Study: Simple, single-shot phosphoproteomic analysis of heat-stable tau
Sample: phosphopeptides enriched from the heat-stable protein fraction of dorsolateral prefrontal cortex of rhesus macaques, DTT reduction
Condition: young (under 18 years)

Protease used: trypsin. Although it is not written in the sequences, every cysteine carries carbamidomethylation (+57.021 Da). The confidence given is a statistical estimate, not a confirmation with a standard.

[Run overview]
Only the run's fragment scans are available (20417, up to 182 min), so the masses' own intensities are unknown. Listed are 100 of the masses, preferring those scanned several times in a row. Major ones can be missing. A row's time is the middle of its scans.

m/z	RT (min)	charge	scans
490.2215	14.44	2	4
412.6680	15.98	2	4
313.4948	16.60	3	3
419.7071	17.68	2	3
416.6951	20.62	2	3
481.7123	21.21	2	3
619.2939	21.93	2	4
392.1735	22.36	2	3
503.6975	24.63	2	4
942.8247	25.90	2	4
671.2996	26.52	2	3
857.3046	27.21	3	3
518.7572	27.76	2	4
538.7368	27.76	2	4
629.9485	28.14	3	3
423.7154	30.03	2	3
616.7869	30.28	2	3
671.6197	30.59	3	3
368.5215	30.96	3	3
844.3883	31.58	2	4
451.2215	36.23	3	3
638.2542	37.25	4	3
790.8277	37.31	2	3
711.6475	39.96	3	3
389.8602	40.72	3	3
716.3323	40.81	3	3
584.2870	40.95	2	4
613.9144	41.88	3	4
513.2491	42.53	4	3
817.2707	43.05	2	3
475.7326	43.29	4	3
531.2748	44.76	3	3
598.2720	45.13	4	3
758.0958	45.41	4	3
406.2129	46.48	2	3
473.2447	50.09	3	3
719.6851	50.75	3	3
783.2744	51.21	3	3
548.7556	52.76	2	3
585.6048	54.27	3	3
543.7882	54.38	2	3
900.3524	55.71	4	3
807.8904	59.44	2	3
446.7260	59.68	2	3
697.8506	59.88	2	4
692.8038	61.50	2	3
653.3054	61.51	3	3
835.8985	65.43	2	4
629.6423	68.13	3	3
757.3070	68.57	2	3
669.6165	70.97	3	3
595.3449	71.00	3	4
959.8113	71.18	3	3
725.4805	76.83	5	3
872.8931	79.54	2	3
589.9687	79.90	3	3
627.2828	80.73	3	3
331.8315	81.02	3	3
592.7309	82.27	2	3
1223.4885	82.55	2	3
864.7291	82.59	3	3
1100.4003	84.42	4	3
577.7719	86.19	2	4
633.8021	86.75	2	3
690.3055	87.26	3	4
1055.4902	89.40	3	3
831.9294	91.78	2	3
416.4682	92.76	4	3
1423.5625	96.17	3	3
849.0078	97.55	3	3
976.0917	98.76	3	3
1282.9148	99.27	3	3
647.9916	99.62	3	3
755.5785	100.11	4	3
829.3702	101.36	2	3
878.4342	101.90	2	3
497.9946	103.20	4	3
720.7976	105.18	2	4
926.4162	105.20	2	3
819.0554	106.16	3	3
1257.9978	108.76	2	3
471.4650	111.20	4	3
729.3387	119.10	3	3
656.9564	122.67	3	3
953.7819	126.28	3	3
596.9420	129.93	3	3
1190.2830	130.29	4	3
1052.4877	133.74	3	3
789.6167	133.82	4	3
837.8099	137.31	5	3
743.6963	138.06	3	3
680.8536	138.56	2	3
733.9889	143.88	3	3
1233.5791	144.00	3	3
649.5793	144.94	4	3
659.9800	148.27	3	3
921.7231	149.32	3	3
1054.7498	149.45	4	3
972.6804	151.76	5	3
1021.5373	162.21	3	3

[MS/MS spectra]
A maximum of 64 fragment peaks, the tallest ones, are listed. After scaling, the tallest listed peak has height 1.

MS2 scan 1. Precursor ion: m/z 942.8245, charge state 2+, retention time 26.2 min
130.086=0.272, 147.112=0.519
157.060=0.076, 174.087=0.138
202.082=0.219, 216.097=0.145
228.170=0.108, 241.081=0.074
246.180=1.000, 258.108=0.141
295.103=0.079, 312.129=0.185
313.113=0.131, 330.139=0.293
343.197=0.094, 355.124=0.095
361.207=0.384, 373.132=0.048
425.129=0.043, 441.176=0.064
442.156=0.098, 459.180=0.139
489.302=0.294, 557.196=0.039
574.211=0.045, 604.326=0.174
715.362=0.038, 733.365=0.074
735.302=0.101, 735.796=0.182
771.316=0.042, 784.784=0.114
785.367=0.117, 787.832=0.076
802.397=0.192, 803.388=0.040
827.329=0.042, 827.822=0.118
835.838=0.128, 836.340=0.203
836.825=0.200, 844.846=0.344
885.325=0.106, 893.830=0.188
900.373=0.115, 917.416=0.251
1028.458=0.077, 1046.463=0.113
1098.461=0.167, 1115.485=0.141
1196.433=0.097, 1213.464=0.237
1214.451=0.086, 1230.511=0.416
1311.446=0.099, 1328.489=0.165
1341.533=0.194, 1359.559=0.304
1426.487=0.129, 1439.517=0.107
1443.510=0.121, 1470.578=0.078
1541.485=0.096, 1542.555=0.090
Peaks accounted for: 147.112 is y1; 246.180 is y2; 361.207 is y3; 489.302 is y4; 604.326 is y5; 733.365 is y6; 900.373 is y7; 1311.446 is y10; 1426.487 is y11; 202.082 is b2; 330.139 is b3; 459.180 is b4; 574.211 is b5; 130.086 is y1-NH3; 228.170 is y2-H2O; 343.197 is y3-H2O; 715.362 is y6-H2O; 802.397 is y7-H3PO4; 917.416 is y8-H3PO4; 1046.463 is y9-H3PO4; 1213.464 is y10-H3PO4; 1328.489 is y11-H3PO4; 836.825 is y14-H3PO4²⁺; 312.129 is b3-H2O; 313.113 is b3-NH3; 441.176 is b4-H2O; 442.156 is b4-NH3; 1541.485 is b13-H3PO4; 174.087 is a2; 893.830 is p-H3PO4²⁺; 216.097 is int. SQ; 258.108 is int. QE; 355.124 is int. QED-H2O; 373.132 is int. QED
What it could be:
#1 NSQEDS[Phospho]EDS[Phospho]EDKDVK (prob. 99%)
Protein: Nuclear casein kinase and cyclin dependent kinase substrate 1 (NUCKS1, A0A5F7ZFR6)

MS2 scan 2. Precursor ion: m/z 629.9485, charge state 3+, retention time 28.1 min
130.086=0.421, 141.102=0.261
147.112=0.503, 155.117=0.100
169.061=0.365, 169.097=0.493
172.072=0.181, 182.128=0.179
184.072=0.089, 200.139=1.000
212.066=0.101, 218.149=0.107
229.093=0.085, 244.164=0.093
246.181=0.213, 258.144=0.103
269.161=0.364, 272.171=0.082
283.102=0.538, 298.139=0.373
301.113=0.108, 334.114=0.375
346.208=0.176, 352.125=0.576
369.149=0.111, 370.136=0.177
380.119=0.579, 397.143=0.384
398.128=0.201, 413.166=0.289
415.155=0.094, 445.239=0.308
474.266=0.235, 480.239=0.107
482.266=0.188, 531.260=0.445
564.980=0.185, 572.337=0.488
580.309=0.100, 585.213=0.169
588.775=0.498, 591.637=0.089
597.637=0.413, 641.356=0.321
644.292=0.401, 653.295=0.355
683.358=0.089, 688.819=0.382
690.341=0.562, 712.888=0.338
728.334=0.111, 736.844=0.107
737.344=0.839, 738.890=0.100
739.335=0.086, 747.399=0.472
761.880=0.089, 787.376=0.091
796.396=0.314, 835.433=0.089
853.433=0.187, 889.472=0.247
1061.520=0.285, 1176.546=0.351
Peaks accounted for: 147.112 is y1; 346.208 is y3; 474.266 is y4; 690.341 is y6; 889.472 is y8; 445.239 is y8²⁺; 1061.520 is y10; 531.260 is y10²⁺; 1176.546 is y11; 588.775 is y11²⁺; 653.295 is y12²⁺; 688.819 is y13²⁺; 737.344 is y14²⁺; 301.113 is b3; 415.155 is b4; 130.086 is y1-NH3; 258.144 is y2-NH3; 644.292 is y12-H2O²⁺; 728.334 is y14-H2O²⁺; 169.061 is b2-H2O; 283.102 is b3-H2O; 397.143 is b4-H2O; 398.128 is b4-NH3; 141.102 is int. PA-CO; 169.097 is int. PA; 200.139 is int. AK; 229.093 is int. NN; 298.139 is int. PAE; 413.166 is int. PAED; 585.213 is int. PAEDGD
What it could be:
#1 DANNPAEDGDAKTDQAQK (prob. 99%)
Protein: Non-histone chromosomal protein HMG-17 (Hmgn2, P18437, Rattus norvegicus)

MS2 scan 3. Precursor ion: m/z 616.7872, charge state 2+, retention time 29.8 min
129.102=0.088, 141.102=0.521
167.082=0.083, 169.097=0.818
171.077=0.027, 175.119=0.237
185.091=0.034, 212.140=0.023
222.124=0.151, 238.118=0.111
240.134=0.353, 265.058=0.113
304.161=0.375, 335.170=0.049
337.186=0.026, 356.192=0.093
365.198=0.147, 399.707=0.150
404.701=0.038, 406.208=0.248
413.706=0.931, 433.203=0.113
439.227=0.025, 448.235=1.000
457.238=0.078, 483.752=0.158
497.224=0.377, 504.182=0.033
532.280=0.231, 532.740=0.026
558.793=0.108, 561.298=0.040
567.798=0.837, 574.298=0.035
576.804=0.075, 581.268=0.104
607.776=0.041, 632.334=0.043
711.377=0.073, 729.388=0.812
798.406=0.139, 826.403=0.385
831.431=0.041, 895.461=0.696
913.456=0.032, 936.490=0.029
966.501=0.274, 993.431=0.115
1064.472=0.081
Peaks accounted for: 175.119 is y1; 304.161 is y2; 433.203 is y3; 561.298 is y4; 632.334 is y5; 729.388 is y6; 365.198 is y6²⁺; 993.431 is y8; 497.224 is y8²⁺; 1064.472 is y9; 532.740 is y9²⁺; 581.268 is y10²⁺; 169.097 is b2; 240.134 is b3; 337.186 is b4; 504.182 is b5; 711.377 is y6-H2O; 356.192 is y6-H2O²⁺; 798.406 is y7-H3PO4; 399.707 is y7-H3PO4²⁺; 895.461 is y8-H3PO4; 448.235 is y8-H3PO4²⁺; 966.501 is y9-H3PO4; 483.752 is y9-H3PO4²⁺; 532.280 is y10-H3PO4²⁺; 222.124 is b3-H2O; 406.208 is b5-H3PO4; 574.298 is b7-H3PO4; 831.431 is b9-H3PO4; 141.102 is a2; 212.140 is a3; 567.798 is p-H3PO4²⁺; 607.776 is p-H2O²⁺; 265.058 is int. PS[Phospho]
What it could be:
#1 APAPS[Phospho]PAKEER (prob. 99%)
Protein: Paralemmin-1 (PALM, A0A1D5QN16)

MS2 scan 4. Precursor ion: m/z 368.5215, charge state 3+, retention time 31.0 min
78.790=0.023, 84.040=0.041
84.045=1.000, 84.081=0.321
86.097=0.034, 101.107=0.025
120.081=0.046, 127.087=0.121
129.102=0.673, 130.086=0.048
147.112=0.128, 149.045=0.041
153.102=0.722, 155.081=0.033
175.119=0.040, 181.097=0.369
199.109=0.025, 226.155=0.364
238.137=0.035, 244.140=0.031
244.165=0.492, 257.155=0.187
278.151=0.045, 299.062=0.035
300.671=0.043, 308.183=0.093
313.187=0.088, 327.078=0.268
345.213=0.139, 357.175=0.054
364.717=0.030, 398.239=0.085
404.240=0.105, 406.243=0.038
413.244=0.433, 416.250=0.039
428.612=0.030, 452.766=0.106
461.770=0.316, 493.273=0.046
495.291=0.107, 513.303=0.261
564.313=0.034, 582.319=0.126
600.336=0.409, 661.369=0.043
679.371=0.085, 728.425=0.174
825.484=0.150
Peaks accounted for: 147.112 is y1; 244.165 is y2; 345.213 is y3; 416.250 is y4; 513.303 is y5; 257.155 is y5²⁺; 600.336 is y6; 300.671 is y6²⁺; 728.425 is y7; 364.717 is y7²⁺; 825.484 is y8; 413.244 is y8²⁺; 461.770 is y9²⁺; 308.183 is y9³⁺; 129.102 is y1-H2O; 130.086 is y1-NH3; 226.155 is y2-H2O; 398.239 is y4-H2O; 495.291 is y5-H2O; 582.319 is y6-H2O; 404.240 is y8-H2O²⁺; 452.766 is y9-H2O²⁺; 181.097 is b2-H3PO4; 278.151 is b3-H3PO4; 406.243 is b4-H3PO4; 493.273 is b5-H3PO4; 661.369 is b7-H3PO4; 199.109 is int. TP; 313.187 is int. PKS; 357.175 is int. SPAT; 84.081 is immonium K-NH3; 101.107 is immonium K
What it could be:
#1 T[Phospho]PPKSPATPK (prob. 99%)
Protein: Microtubule-associated protein (EGK_04746, G7N8T0)

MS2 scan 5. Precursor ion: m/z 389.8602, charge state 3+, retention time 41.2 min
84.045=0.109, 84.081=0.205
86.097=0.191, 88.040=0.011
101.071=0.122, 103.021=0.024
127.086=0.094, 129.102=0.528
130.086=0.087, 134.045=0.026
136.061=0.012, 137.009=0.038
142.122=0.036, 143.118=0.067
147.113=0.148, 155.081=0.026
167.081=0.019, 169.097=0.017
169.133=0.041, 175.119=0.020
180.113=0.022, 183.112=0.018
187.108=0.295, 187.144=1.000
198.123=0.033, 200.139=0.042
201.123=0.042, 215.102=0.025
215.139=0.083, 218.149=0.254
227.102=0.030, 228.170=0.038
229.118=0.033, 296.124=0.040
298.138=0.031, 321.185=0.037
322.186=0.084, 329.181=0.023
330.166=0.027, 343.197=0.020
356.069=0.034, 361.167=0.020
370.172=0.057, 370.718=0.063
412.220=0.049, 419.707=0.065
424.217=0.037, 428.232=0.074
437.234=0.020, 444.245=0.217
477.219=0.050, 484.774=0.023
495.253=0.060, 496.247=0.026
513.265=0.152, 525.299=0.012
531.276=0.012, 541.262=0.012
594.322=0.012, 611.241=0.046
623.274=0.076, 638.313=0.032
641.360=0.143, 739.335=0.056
Peaks accounted for: 147.113 is y1; 218.149 is y2; 444.245 is y4; 611.241 is y5; 739.335 is y6; 370.172 is y6²⁺; 419.707 is y7²⁺; 477.219 is y8²⁺; 215.139 is b2; 330.166 is b3; 129.102 is y1-H2O; 130.086 is y1-NH3; 200.139 is y2-H2O; 201.123 is y2-NH3; 329.181 is y3-H2O; 513.265 is y5-H3PO4; 641.360 is y6-H3PO4; 321.185 is y6-H3PO4²⁺; 361.167 is y6-H2O²⁺; 370.718 is y7-H3PO4²⁺; 428.232 is y8-H3PO4²⁺; 484.774 is y9-H3PO4²⁺; 187.144 is a2; 187.108 is int. DV-CO; 215.102 is int. DV; 227.102 is int. PE; 228.170 is int. VK; 229.118 is int. LD; 298.138 is int. PEA; 343.197 is int. DVK; 84.045 is immonium E-H2O; 84.081 is immonium K-NH3; 86.097 is immonium L/I; 88.040 is immonium D
What it could be:
#1 TLDVKS[Phospho]PEAK (prob. 99%)
Protein: Neurofilament heavy polypeptide (NEFH, A0A5F7ZGF5)

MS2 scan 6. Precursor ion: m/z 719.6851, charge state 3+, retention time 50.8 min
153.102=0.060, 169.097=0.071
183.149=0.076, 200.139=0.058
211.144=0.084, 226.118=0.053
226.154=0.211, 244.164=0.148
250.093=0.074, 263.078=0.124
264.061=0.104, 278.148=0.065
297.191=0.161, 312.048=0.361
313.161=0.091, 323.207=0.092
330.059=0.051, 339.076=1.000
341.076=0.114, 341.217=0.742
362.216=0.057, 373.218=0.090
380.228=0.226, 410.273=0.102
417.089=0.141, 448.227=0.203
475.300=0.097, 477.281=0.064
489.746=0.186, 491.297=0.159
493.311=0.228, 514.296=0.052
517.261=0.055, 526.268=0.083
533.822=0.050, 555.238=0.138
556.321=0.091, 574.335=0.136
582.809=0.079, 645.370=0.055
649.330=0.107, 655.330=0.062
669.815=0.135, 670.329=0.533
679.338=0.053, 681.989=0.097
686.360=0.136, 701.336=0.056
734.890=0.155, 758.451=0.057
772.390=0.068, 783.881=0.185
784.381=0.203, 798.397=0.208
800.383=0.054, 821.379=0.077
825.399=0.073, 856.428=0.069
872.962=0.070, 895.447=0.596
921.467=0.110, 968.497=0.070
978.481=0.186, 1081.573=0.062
Peaks accounted for: 244.164 is y2; 341.217 is y3; 701.336 is y7; 798.397 is y8; 895.447 is y9; 448.227 is y9²⁺; 783.881 is y15²⁺; 681.989 is y19³⁺; 211.144 is b2; 410.273 is b4; 856.428 is b8; 1081.573 is b10; 226.154 is y2-H2O; 323.207 is y3-H2O; 978.481 is y10-H3PO4; 489.746 is y10-H3PO4²⁺; 686.360 is y14-H3PO4²⁺; 734.890 is y15-H3PO4²⁺; 825.399 is y16-H3PO4²⁺; 493.311 is b5-H3PO4; 670.329 is b6-H2O; 758.451 is b8-H3PO4; 582.809 is b11-H3PO4²⁺; 183.149 is a2; 169.097 is int. PA; 200.139 is int. AK; 297.191 is int. PAK; 491.297 is int. PPAPK; 555.238 is int. PPSSGE; 784.381 is y15²⁺ M+1
What it could be:
#1 IPAKT[Phospho]PPAPKT[Phospho]PPSSGEPPK (prob. 99%)
Protein: a variant or close relative of Microtubule-associated protein tau (MAPT, P57786)

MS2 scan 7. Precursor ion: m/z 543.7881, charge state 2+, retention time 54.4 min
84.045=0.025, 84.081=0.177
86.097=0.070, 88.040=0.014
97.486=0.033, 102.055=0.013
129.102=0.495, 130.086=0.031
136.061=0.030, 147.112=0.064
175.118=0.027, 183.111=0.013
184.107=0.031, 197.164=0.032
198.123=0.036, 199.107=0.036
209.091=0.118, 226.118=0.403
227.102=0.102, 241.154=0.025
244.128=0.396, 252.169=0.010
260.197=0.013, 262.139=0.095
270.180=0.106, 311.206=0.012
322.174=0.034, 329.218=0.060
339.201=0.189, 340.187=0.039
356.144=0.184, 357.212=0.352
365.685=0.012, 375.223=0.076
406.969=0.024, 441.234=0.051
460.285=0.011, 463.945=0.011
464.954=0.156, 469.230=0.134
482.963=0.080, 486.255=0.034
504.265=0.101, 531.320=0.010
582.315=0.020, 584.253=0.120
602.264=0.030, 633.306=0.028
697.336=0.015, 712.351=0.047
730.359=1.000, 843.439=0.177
Peaks accounted for: 147.112 is y1; 262.139 is y2; 375.223 is y3; 504.265 is y4; 633.306 is y5; 730.359 is y6; 365.685 is y6²⁺; 843.439 is y7; 244.128 is b2; 357.212 is b3; 712.351 is b6; 129.102 is y1-H2O; 130.086 is y1-NH3; 486.255 is y4-H2O; 226.118 is b2-H2O; 227.102 is b2-NH3; 339.201 is b3-H2O; 340.187 is b3-NH3; 88.040 is a1; 329.218 is a3; 356.144 is int. PEE; 469.230 is int. IPEE; 584.253 is int. PEEID; 84.045 is immonium E-H2O; 84.081 is immonium K-NH3; 86.097 is immonium L/I; 102.055 is immonium E
What it could be:
#1 DKIPEEIDK (prob. 99%)
Protein: Microtubule associated protein 1A (EGK_17426, G7MX09)

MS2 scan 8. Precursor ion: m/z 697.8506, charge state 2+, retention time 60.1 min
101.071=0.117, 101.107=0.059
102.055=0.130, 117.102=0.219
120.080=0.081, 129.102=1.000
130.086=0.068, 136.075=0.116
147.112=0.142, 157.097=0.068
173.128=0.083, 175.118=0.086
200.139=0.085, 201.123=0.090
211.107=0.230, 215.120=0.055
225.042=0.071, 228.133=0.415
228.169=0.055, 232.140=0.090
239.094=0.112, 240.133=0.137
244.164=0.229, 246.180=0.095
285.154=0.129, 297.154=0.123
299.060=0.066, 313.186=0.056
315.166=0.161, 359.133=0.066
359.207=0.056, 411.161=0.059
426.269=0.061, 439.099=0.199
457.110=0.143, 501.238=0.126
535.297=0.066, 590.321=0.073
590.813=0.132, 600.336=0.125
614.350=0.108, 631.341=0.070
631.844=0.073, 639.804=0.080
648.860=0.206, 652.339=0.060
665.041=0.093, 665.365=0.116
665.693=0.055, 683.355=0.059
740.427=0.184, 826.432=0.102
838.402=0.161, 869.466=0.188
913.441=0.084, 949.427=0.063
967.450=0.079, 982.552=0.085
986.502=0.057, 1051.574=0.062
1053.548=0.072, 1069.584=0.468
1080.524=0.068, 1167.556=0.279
Peaks accounted for: 147.112 is y1; 244.164 is y2; 411.161 is y3; 652.339 is y5; 838.402 is y7; 967.450 is y8; 1080.524 is y9; 1167.556 is y10; 228.133 is b2; 315.166 is b3; 129.102 is y1-H2O; 130.086 is y1-NH3; 313.186 is y3-H3PO4; 426.269 is y4-H3PO4; 740.427 is y7-H3PO4; 869.466 is y8-H3PO4; 949.427 is y8-H2O; 982.552 is y9-H3PO4; 1069.584 is y10-H3PO4; 535.297 is y10-H3PO4²⁺; 639.804 is y11-NH3²⁺; 211.107 is b2-NH3; 297.154 is b3-H2O; 1053.548 is b10-H3PO4; 200.139 is a2; 648.860 is p-H3PO4²⁺; 173.128 is int. SL-CO; 201.123 is int. SL; 101.071 is immonium Q; 101.107 is immonium K; 102.055 is immonium E
What it could be:
#1 VQSLEGEKLS[Phospho]PK (prob. 99%)
Protein: Microtubule-associated protein 1B (EGK_16567, G7MU92)

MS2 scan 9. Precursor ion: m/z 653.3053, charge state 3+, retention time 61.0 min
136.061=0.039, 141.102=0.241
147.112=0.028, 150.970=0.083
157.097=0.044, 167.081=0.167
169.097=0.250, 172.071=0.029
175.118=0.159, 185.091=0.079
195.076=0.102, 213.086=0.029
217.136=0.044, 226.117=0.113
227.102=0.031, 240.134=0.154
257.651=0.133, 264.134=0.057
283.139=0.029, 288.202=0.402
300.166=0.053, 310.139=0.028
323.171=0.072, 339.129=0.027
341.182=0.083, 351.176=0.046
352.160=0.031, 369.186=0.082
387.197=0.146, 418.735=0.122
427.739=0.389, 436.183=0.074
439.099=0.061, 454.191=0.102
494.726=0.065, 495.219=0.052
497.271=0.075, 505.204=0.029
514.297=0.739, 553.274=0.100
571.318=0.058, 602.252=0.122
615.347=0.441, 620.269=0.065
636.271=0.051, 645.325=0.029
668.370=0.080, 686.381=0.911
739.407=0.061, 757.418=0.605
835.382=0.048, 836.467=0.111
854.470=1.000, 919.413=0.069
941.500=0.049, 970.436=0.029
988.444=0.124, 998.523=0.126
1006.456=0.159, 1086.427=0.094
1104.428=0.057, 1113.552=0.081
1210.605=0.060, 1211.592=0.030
Peaks accounted for: 175.118 is y1; 288.202 is y2; 514.297 is y4; 257.651 is y4²⁺; 615.347 is y5; 686.381 is y6; 757.418 is y7; 854.470 is y8; 427.739 is y8²⁺; 941.500 is y9; 998.523 is y10; 1113.552 is y11; 1210.605 is y12; 172.071 is b2; 300.166 is b3; 387.197 is b4; 1104.428 is b11; 497.271 is y4-NH3; 668.370 is y6-H2O; 739.407 is y7-H2O; 836.467 is y8-H2O; 418.735 is y8-H2O²⁺; 645.325 is y13-H2O²⁺; 283.139 is b3-NH3; 369.186 is b4-H2O; 553.274 is b6-H3PO4; 1006.456 is b11-H3PO4; 1086.427 is b11-H2O; 141.102 is int. PA-CO; 157.097 is int. SP-CO; 167.081 is int. SP-H2O; 169.097 is int. PA; 185.091 is int. SP; 213.086 is int. PD; 227.102 is int. PE; 240.134 is int. PAA; 310.139 is int. PPD; 341.182 is int. PAAT; 454.191 is int. PPDGS
What it could be:
#1 GNKSPS[Phospho]PPDGSPAATPEIR (prob. 95%)
Protein: Myc box-dependent-interacting protein 1 (EGK_05768, G7NB43)

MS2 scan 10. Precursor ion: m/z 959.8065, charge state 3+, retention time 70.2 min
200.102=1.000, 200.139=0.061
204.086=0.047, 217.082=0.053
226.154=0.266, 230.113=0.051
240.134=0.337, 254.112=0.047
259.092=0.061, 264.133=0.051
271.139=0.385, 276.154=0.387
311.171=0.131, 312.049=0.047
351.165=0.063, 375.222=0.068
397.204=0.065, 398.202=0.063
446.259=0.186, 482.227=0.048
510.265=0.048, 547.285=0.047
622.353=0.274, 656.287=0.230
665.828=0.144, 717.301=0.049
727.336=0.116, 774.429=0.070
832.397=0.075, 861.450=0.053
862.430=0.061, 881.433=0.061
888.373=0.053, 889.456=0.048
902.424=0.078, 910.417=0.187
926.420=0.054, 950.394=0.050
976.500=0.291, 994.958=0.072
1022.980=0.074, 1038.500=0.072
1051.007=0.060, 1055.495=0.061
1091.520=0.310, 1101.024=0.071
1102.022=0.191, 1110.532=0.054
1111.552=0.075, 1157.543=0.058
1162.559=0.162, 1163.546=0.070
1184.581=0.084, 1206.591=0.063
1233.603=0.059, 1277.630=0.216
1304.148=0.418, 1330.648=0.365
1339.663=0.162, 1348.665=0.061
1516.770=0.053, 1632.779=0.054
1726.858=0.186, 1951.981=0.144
Peaks accounted for: 276.154 is y2; 375.222 is y3; 446.259 is y4; 774.429 is y7; 889.456 is y8; 976.500 is y9; 1091.520 is y10; 1162.559 is y11; 1233.603 is y12; 1330.648 is y13; 665.828 is y13²⁺; 1726.858 is y17; 1951.981 is y19; 1184.581 is y23²⁺; 1304.148 is y26²⁺; 1339.663 is y27²⁺; 200.102 is b2; 271.139 is b3; 510.265 is b6; 926.420 is b10; 254.112 is b3-NH3; 351.165 is b4-NH3; 226.154 is int. PK; 230.113 is int. QT; 240.134 is int. APA; 259.092 is int. EE; 311.171 is int. APAA; 398.202 is int. PAASA; 622.353 is int. PKPVEA
What it could be:
#1 AQAPAASAEEPKPVEAPAAN[Deamidated]SDQTVAVKE (prob. 95%)
Protein: Brain abundant membrane attached signal protein 1 (BASP1, H9ERL9)

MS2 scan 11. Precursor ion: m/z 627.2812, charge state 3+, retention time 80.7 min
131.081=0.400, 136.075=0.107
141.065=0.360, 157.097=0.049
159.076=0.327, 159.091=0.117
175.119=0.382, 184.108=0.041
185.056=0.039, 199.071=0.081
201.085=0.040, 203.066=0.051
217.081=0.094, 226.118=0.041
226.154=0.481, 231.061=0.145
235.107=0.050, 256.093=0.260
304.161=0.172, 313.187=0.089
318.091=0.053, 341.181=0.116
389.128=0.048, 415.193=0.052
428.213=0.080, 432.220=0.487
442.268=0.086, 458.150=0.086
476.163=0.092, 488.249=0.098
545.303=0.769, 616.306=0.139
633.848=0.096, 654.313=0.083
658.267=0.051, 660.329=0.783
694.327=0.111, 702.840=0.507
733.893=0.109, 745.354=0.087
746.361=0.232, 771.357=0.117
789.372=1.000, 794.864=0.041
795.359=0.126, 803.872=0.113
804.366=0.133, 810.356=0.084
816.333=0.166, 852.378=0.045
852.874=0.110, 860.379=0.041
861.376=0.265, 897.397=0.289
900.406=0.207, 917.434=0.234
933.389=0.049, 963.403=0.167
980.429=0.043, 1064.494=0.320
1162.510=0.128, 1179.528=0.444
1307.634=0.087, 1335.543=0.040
Peaks accounted for: 175.119 is y1; 304.161 is y2; 432.220 is y3; 545.303 is y4; 660.329 is y5; 789.372 is y6; 917.434 is y7; 1064.494 is y8; 1179.528 is y9; 1307.634 is y10; 654.313 is y10²⁺; 702.840 is y11²⁺; 746.361 is y12²⁺; 803.872 is y13²⁺; 861.376 is y14²⁺; 159.076 is b2; 389.128 is b4; 476.163 is b5; 816.333 is b8; 963.403 is b9; 1335.543 is b12; 415.193 is y3-NH3; 771.357 is y6-H2O; 900.406 is y7-NH3; 1162.510 is y9-NH3; 694.327 is y11-NH3²⁺; 794.864 is y13-H2O²⁺; 795.359 is y13-NH3²⁺; 852.378 is y14-H2O²⁺; 852.874 is y14-NH3²⁺; 141.065 is b2-H2O; 256.093 is b3-H2O; 458.150 is b5-H2O; 131.081 is a2; 185.056 is int. DS-H2O; 199.071 is int. TD-H2O; 203.066 is int. DS; 217.081 is int. TD; 226.154 is int. PK; 231.061 is int. DD; 313.187 is int. SPK; 318.091 is int. DDS; 341.181 is int. PKD; 428.213 is int. DSPK; 488.249 is int. PKDF; 616.306 is int. PKDFQ; 745.354 is int. PKDFQE; 804.366 is y13²⁺ M+1
What it could be:
#1 GTDDSPKDFQEDLQER (prob. 99%)
Protein: Transcription elongation factor A like 6 (TCEAL6, F6V1R2)

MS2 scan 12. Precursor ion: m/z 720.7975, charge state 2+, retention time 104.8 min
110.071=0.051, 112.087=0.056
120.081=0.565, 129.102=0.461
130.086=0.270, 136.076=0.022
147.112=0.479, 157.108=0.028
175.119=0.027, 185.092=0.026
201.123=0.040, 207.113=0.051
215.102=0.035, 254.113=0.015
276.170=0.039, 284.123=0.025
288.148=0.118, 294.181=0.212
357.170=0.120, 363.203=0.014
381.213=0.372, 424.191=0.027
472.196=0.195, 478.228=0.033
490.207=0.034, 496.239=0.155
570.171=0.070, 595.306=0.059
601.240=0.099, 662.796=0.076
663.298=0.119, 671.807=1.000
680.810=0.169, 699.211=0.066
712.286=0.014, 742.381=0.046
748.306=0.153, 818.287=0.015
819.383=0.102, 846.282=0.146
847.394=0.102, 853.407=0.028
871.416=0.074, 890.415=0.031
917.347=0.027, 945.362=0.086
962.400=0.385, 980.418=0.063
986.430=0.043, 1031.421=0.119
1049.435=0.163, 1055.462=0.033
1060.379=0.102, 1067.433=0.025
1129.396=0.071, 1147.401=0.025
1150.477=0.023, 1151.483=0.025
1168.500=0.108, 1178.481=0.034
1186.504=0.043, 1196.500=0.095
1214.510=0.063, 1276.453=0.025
Peaks accounted for: 147.112 is y1; 294.181 is y2; 381.213 is y3; 496.239 is y4; 595.306 is y5; 742.381 is y6; 871.416 is y7; 288.148 is b2; 570.171 is b4; 699.211 is b5; 846.282 is b6; 1060.379 is b8; 1147.401 is b9; 129.102 is y1-H2O; 130.086 is y1-NH3; 276.170 is y2-H2O; 363.203 is y3-H2O; 478.228 is y4-H2O; 853.407 is y7-H2O; 1055.462 is y9-H3PO4; 1186.504 is y10-H3PO4; 357.170 is b3-H3PO4; 472.196 is b4-H3PO4; 601.240 is b5-H3PO4; 748.306 is b6-H3PO4; 424.191 is b7-H3PO4²⁺; 962.400 is b8-H3PO4; 1049.435 is b9-H3PO4; 1129.396 is b9-H2O; 1196.500 is b10-H3PO4; 818.287 is a6; 671.807 is p-H3PO4²⁺; 712.286 is p-NH3²⁺; 215.102 is int. VD; 112.087 is immonium R-NH3; 120.081 is immonium F
What it could be:
#1 RMS[Phospho]DEFVDSFK (prob. 99%)
Protein: Bcl2 antagonist of cell death (EGK_06063, G7NCI9)

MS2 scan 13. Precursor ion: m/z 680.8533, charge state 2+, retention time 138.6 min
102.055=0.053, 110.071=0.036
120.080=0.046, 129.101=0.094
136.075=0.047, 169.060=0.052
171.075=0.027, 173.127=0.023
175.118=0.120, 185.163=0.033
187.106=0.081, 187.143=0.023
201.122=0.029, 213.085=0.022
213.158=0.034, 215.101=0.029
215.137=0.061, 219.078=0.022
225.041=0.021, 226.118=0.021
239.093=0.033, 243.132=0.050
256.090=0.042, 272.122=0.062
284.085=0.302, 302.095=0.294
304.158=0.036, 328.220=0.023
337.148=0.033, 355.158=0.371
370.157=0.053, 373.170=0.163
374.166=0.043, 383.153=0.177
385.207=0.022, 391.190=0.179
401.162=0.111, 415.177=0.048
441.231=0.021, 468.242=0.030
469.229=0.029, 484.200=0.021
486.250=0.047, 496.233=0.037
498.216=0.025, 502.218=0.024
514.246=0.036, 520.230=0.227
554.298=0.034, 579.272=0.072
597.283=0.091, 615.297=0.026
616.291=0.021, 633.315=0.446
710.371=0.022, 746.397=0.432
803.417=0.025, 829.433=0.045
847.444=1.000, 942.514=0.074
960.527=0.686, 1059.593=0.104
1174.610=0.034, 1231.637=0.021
Peaks accounted for: 175.118 is y1; 304.158 is y2; 391.190 is y3; 520.230 is y4; 633.315 is y5; 746.397 is y6; 847.444 is y7; 960.527 is y8; 1059.593 is y9; 1174.610 is y10; 1231.637 is y11; 302.095 is b3; 401.162 is b4; 514.246 is b5; 615.297 is b6; 374.166 is y3-NH3; 502.218 is y4-H2O; 616.291 is y5-NH3; 829.433 is y7-H2O; 942.514 is y8-H2O; 169.060 is b2-H2O; 284.085 is b3-H2O; 383.153 is b4-H2O; 496.233 is b5-H2O; 597.283 is b6-H2O; 710.371 is b7-H2O; 102.055 is a1; 373.170 is a4; 486.250 is a5; 185.163 is int. VL-CO; 187.106 is int. DV-CO; 187.143 is int. LT-CO; 213.158 is int. VL; 215.101 is int. DV; 215.137 is int. LT; 243.132 is int. LE; 272.122 is int. GDV; 328.220 is int. LTL; 385.207 is int. GDVL
What it could be:
#1 EGDVLTLLESER (prob. 99%)
Protein: Small ribosomal subunit protein eS28 (Rps28, P62859, Rattus norvegicus)

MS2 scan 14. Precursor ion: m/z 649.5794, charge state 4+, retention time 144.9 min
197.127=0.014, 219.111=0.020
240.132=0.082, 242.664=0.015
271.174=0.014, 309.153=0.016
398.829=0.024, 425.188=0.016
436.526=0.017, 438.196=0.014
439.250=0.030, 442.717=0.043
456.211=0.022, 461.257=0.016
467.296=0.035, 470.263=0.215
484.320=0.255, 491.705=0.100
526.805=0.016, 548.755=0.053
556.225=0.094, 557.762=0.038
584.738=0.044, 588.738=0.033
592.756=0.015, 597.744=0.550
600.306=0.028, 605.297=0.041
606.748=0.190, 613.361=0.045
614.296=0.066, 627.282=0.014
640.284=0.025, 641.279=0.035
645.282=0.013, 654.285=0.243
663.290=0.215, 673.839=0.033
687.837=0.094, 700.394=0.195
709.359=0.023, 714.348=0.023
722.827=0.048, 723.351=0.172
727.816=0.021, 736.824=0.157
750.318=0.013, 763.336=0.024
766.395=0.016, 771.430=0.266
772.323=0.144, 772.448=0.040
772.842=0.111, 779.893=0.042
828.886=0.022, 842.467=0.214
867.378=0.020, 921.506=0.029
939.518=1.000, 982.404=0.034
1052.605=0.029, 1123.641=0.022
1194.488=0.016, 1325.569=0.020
Peaks accounted for: 484.320 is y4; 242.664 is y4²⁺; 613.361 is y5; 700.394 is y6; 771.430 is y7; 842.467 is y8; 939.518 is y9; 470.263 is y9²⁺; 1052.605 is y10; 526.805 is y10²⁺; 1123.641 is y11; 867.378 is b8; 982.404 is b9; 491.705 is b9²⁺; 556.225 is b10²⁺; 606.748 is b11²⁺; 1325.569 is b12; 663.290 is b12²⁺; 736.824 is b13²⁺; 828.886 is b15²⁺; 271.174 is y2-NH3; 467.296 is y4-NH3; 921.506 is y9-H2O; 461.257 is y9-H2O²⁺; 439.250 is b4-H3PO4; 425.188 is b8-H2O²⁺; 442.717 is b9-H3PO4²⁺; 1194.488 is b11-H2O; 557.762 is b11-H3PO4²⁺; 597.744 is b11-H2O²⁺; 654.285 is b12-H2O²⁺; 687.837 is b13-H3PO4²⁺; 727.816 is b13-H2O²⁺; 723.351 is b14-H3PO4²⁺; 763.336 is b14-H2O²⁺; 779.893 is b15-H3PO4²⁺; 197.127 is int. PV; 219.111 is int. FA; 240.132 is int. PAA
What it could be:
#1 RRGS[Phospho]SGSVDETLFALPAASEPVIR (prob. 40%)
#2 RRGSS[Phospho]GSVDETLFALPAASEPVIR (prob. 30%)
#3 RRGSSGS[Phospho]VDETLFALPAASEPVIR (prob. 30%)
Same sequence; the site is what is uncertain.
Protein: Reticulon (RTN4, F6UZQ6)

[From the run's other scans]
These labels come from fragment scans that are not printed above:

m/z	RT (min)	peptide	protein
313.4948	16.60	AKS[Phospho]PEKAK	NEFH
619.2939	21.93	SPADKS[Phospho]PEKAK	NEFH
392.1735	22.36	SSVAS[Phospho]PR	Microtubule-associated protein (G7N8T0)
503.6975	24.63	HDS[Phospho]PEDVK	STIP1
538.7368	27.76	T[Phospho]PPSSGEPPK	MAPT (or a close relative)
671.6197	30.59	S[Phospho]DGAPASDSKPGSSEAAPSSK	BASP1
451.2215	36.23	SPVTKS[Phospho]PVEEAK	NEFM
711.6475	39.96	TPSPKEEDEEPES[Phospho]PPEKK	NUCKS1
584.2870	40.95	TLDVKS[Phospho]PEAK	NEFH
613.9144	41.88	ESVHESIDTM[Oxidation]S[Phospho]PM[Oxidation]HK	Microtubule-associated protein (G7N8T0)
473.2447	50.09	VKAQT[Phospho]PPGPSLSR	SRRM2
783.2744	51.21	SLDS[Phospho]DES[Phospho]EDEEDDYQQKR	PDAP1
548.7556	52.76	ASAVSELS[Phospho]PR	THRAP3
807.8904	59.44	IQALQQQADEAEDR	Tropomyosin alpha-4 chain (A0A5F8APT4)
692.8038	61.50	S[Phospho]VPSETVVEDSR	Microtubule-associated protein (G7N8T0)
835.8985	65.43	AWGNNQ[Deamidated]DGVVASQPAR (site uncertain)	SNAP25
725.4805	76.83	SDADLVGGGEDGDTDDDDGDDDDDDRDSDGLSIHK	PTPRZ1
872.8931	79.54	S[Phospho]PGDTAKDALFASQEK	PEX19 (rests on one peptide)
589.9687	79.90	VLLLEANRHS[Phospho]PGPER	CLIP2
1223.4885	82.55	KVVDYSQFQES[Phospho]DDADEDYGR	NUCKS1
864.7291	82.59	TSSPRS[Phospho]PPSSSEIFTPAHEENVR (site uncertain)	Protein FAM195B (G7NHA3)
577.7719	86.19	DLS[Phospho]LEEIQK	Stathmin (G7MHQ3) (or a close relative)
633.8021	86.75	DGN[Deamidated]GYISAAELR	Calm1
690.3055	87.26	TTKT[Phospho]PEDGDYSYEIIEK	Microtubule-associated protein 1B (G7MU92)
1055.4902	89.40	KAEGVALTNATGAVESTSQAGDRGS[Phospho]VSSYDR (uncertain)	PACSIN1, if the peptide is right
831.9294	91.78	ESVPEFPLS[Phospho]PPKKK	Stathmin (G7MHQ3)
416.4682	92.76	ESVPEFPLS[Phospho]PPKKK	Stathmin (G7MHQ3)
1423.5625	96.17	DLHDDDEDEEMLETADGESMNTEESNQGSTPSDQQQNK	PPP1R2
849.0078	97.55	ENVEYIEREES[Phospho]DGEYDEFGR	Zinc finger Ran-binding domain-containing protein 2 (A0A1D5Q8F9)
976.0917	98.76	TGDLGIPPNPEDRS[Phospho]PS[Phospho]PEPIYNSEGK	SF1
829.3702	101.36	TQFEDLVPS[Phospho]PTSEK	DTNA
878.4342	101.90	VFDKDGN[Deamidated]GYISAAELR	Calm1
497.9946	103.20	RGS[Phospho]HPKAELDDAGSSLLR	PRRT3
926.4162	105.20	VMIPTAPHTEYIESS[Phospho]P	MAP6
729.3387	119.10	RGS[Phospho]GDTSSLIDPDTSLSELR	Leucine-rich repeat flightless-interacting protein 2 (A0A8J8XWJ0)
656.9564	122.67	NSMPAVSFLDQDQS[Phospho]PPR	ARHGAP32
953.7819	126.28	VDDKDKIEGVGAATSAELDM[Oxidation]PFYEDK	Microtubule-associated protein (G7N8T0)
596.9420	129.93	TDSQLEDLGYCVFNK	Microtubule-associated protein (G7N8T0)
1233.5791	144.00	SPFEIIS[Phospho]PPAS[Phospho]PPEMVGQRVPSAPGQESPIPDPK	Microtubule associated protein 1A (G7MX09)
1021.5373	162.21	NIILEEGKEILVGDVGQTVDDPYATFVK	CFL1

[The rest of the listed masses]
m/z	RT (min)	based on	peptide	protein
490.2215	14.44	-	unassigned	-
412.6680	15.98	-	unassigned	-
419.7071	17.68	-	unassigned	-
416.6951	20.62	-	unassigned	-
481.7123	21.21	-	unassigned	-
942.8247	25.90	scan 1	NSQEDS[Phospho]EDS[Phospho]EDKDVK	NUCKS1
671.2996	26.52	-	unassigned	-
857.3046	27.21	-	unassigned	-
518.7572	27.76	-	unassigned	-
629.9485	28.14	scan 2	DANNPAEDGDAKTDQAQK	Hmgn2
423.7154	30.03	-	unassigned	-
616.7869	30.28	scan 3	APAPS[Phospho]PAKEER	PALM
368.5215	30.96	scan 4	T[Phospho]PPKSPATPK	Microtubule-associated protein (G7N8T0)
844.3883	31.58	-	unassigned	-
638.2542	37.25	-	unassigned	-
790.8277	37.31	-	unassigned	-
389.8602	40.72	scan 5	TLDVKS[Phospho]PEAK	NEFH
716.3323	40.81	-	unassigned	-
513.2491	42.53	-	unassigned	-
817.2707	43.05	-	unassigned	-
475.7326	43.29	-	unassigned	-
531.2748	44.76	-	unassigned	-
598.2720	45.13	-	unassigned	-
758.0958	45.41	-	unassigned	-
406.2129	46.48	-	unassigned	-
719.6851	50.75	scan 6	IPAKT[Phospho]PPAPKT[Phospho]PPSSGEPPK	a variant or close relative of MAPT
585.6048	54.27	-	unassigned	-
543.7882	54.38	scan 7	DKIPEEIDK	Microtubule associated protein 1A (G7MX09)
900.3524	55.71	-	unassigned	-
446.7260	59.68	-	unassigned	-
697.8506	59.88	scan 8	VQSLEGEKLS[Phospho]PK	Microtubule-associated protein 1B (G7MU92)
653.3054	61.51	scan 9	GNKSPS[Phospho]PPDGSPAATPEIR	Myc box-dependent-interacting protein 1 (G7NB43)
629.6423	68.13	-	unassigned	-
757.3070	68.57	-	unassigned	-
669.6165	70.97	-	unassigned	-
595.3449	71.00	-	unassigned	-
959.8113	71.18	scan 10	AQAPAASAEEPKPVEAPAAN[Deamidated]SDQTVAVKE	BASP1
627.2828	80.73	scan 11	GTDDSPKDFQEDLQER	TCEAL6
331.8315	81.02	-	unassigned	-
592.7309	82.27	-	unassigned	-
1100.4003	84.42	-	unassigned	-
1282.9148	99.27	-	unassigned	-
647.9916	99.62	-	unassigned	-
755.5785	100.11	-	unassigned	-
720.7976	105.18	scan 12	RMS[Phospho]DEFVDSFK	Bcl2 antagonist of cell death (G7NCI9)
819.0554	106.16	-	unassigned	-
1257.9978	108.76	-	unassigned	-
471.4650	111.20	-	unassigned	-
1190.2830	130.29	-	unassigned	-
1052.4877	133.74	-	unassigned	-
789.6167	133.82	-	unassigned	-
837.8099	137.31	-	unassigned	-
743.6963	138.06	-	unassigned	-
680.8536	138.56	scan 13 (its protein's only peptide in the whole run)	EGDVLTLLESER	Rps28 (rests on one peptide)
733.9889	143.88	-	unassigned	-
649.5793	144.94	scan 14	RRGS[Phospho]SGSVDETLFALPAASEPVIR (site uncertain)	RTN4
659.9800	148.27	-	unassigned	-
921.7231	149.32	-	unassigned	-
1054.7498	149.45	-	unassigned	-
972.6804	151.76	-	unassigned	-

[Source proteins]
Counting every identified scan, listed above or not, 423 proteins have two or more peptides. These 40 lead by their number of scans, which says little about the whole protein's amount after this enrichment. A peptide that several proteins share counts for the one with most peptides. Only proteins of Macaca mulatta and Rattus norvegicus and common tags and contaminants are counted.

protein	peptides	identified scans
Microtubule-associated protein (EGK_04746, G7N8T0)	104	637
Microtubule-associated protein 1B (EGK_16567, G7MU92)	91	609
ATPase inhibitor, mitochondrial (ATP5IF1, F6ZXX7)	5	569
Microtubule associated protein 1A (EGK_17426, G7MX09)	71	529
Microtubule-associated protein tau (MAPT, P57786)	37	378
Neurofilament medium polypeptide (NEFM, F6XT64)	38	318
Stathmin (EGK_00403, G7MHQ3)	24	259
Neuromodulin (EGK_11312, G7MKD0)	25	251
Ankyrin-2 (EGK_16033, G7MRU2)	54	215
Bassoon presynaptic cytomatrix protein (BSN, F7G7A7)	34	213
Nuclear casein kinase and cyclin dependent kinase substrate 1 (NUCKS1, A0A5F7ZFR6)	21	192
Neurofilament heavy polypeptide (NEFH, A0A5F7ZGF5)	33	150
Calmodulin-1 (Calm1, P0DP29, Rattus norvegicus)	19	145
Serine/arginine repetitive matrix 2 (SRRM2, A0A1D5RIX1)	59	125
Dematin (DMTN, I0FPW9)	22	123
Creatine kinase B-type (CKB, A0A1D5RHN0)	15	121
A kinase-anchoring proteins AKAP-5 and AKAP-12 calmodulin (CaM)-binding domain-containing protein (EGK_15252, G7MQ44)	20	102
Reticulon (RTN4, F6UZQ6)	9	100
Elongation factor 1-beta (EEF1B2, I0FGN5)	5	97
Synaptosomal-associated protein 25 (SNAP25, P60877)	17	83
SH3-containing GRB2-like protein 3-interacting protein 1 (SGIP1, F7HM60)	18	77
Serine/arginine repetitive matrix protein 1 (SRRM1, F7FWH8)	28	76
Src substrate cortactin (CTTN, A0A1D5RDP4)	9	67
Microtubule-associated protein (MAP4, F7BEU8)	19	66
Hyaluronan/mRNA-binding protein domain-containing protein (EGK_00864, G7MHJ1)	3	66
Brain abundant membrane attached signal protein 1 (BASP1, H9ERL9)	12	64
AHNAK nucleoprotein (AHNAK, F6S2X3)	29	59
Heparin binding growth factor (HDGF, H9EWD6)	10	59
Adducin 2 (ADD2, F7CGX1)	15	55
Apoptotic chromatin condensation inducer in the nucleus (ACIN1, A0A1D5QZ94)	15	54
Transcription elongation factor A like 6 (TCEAL6, F6V1R2)	6	54
Isoform Tau-C of Microtubule-associated protein tau (MAPT, P57786-3) (or a close relative)	2	54
Protein piccolo (PCLO, F7HKA9)	22	53
RRM domain-containing protein (A0A5F7ZPQ2)	3	53
Myc box-dependent-interacting protein 1 (EGK_05768, G7NB43)	8	51
Superoxide dismutase [Cu-Zn] (SOD1, Q8HXQ0)	9	50
BCL2 associated transcription factor 1 (BCLAF1, H9G2F9)	18	49
Nucleophosmin (NPM1, F7AWJ2)	7	48
Paralemmin-1 (PALM, A0A1D5QN16)	11	47
Transcription elongation factor A like 5 (TCEAL5, F6XD25)	7	47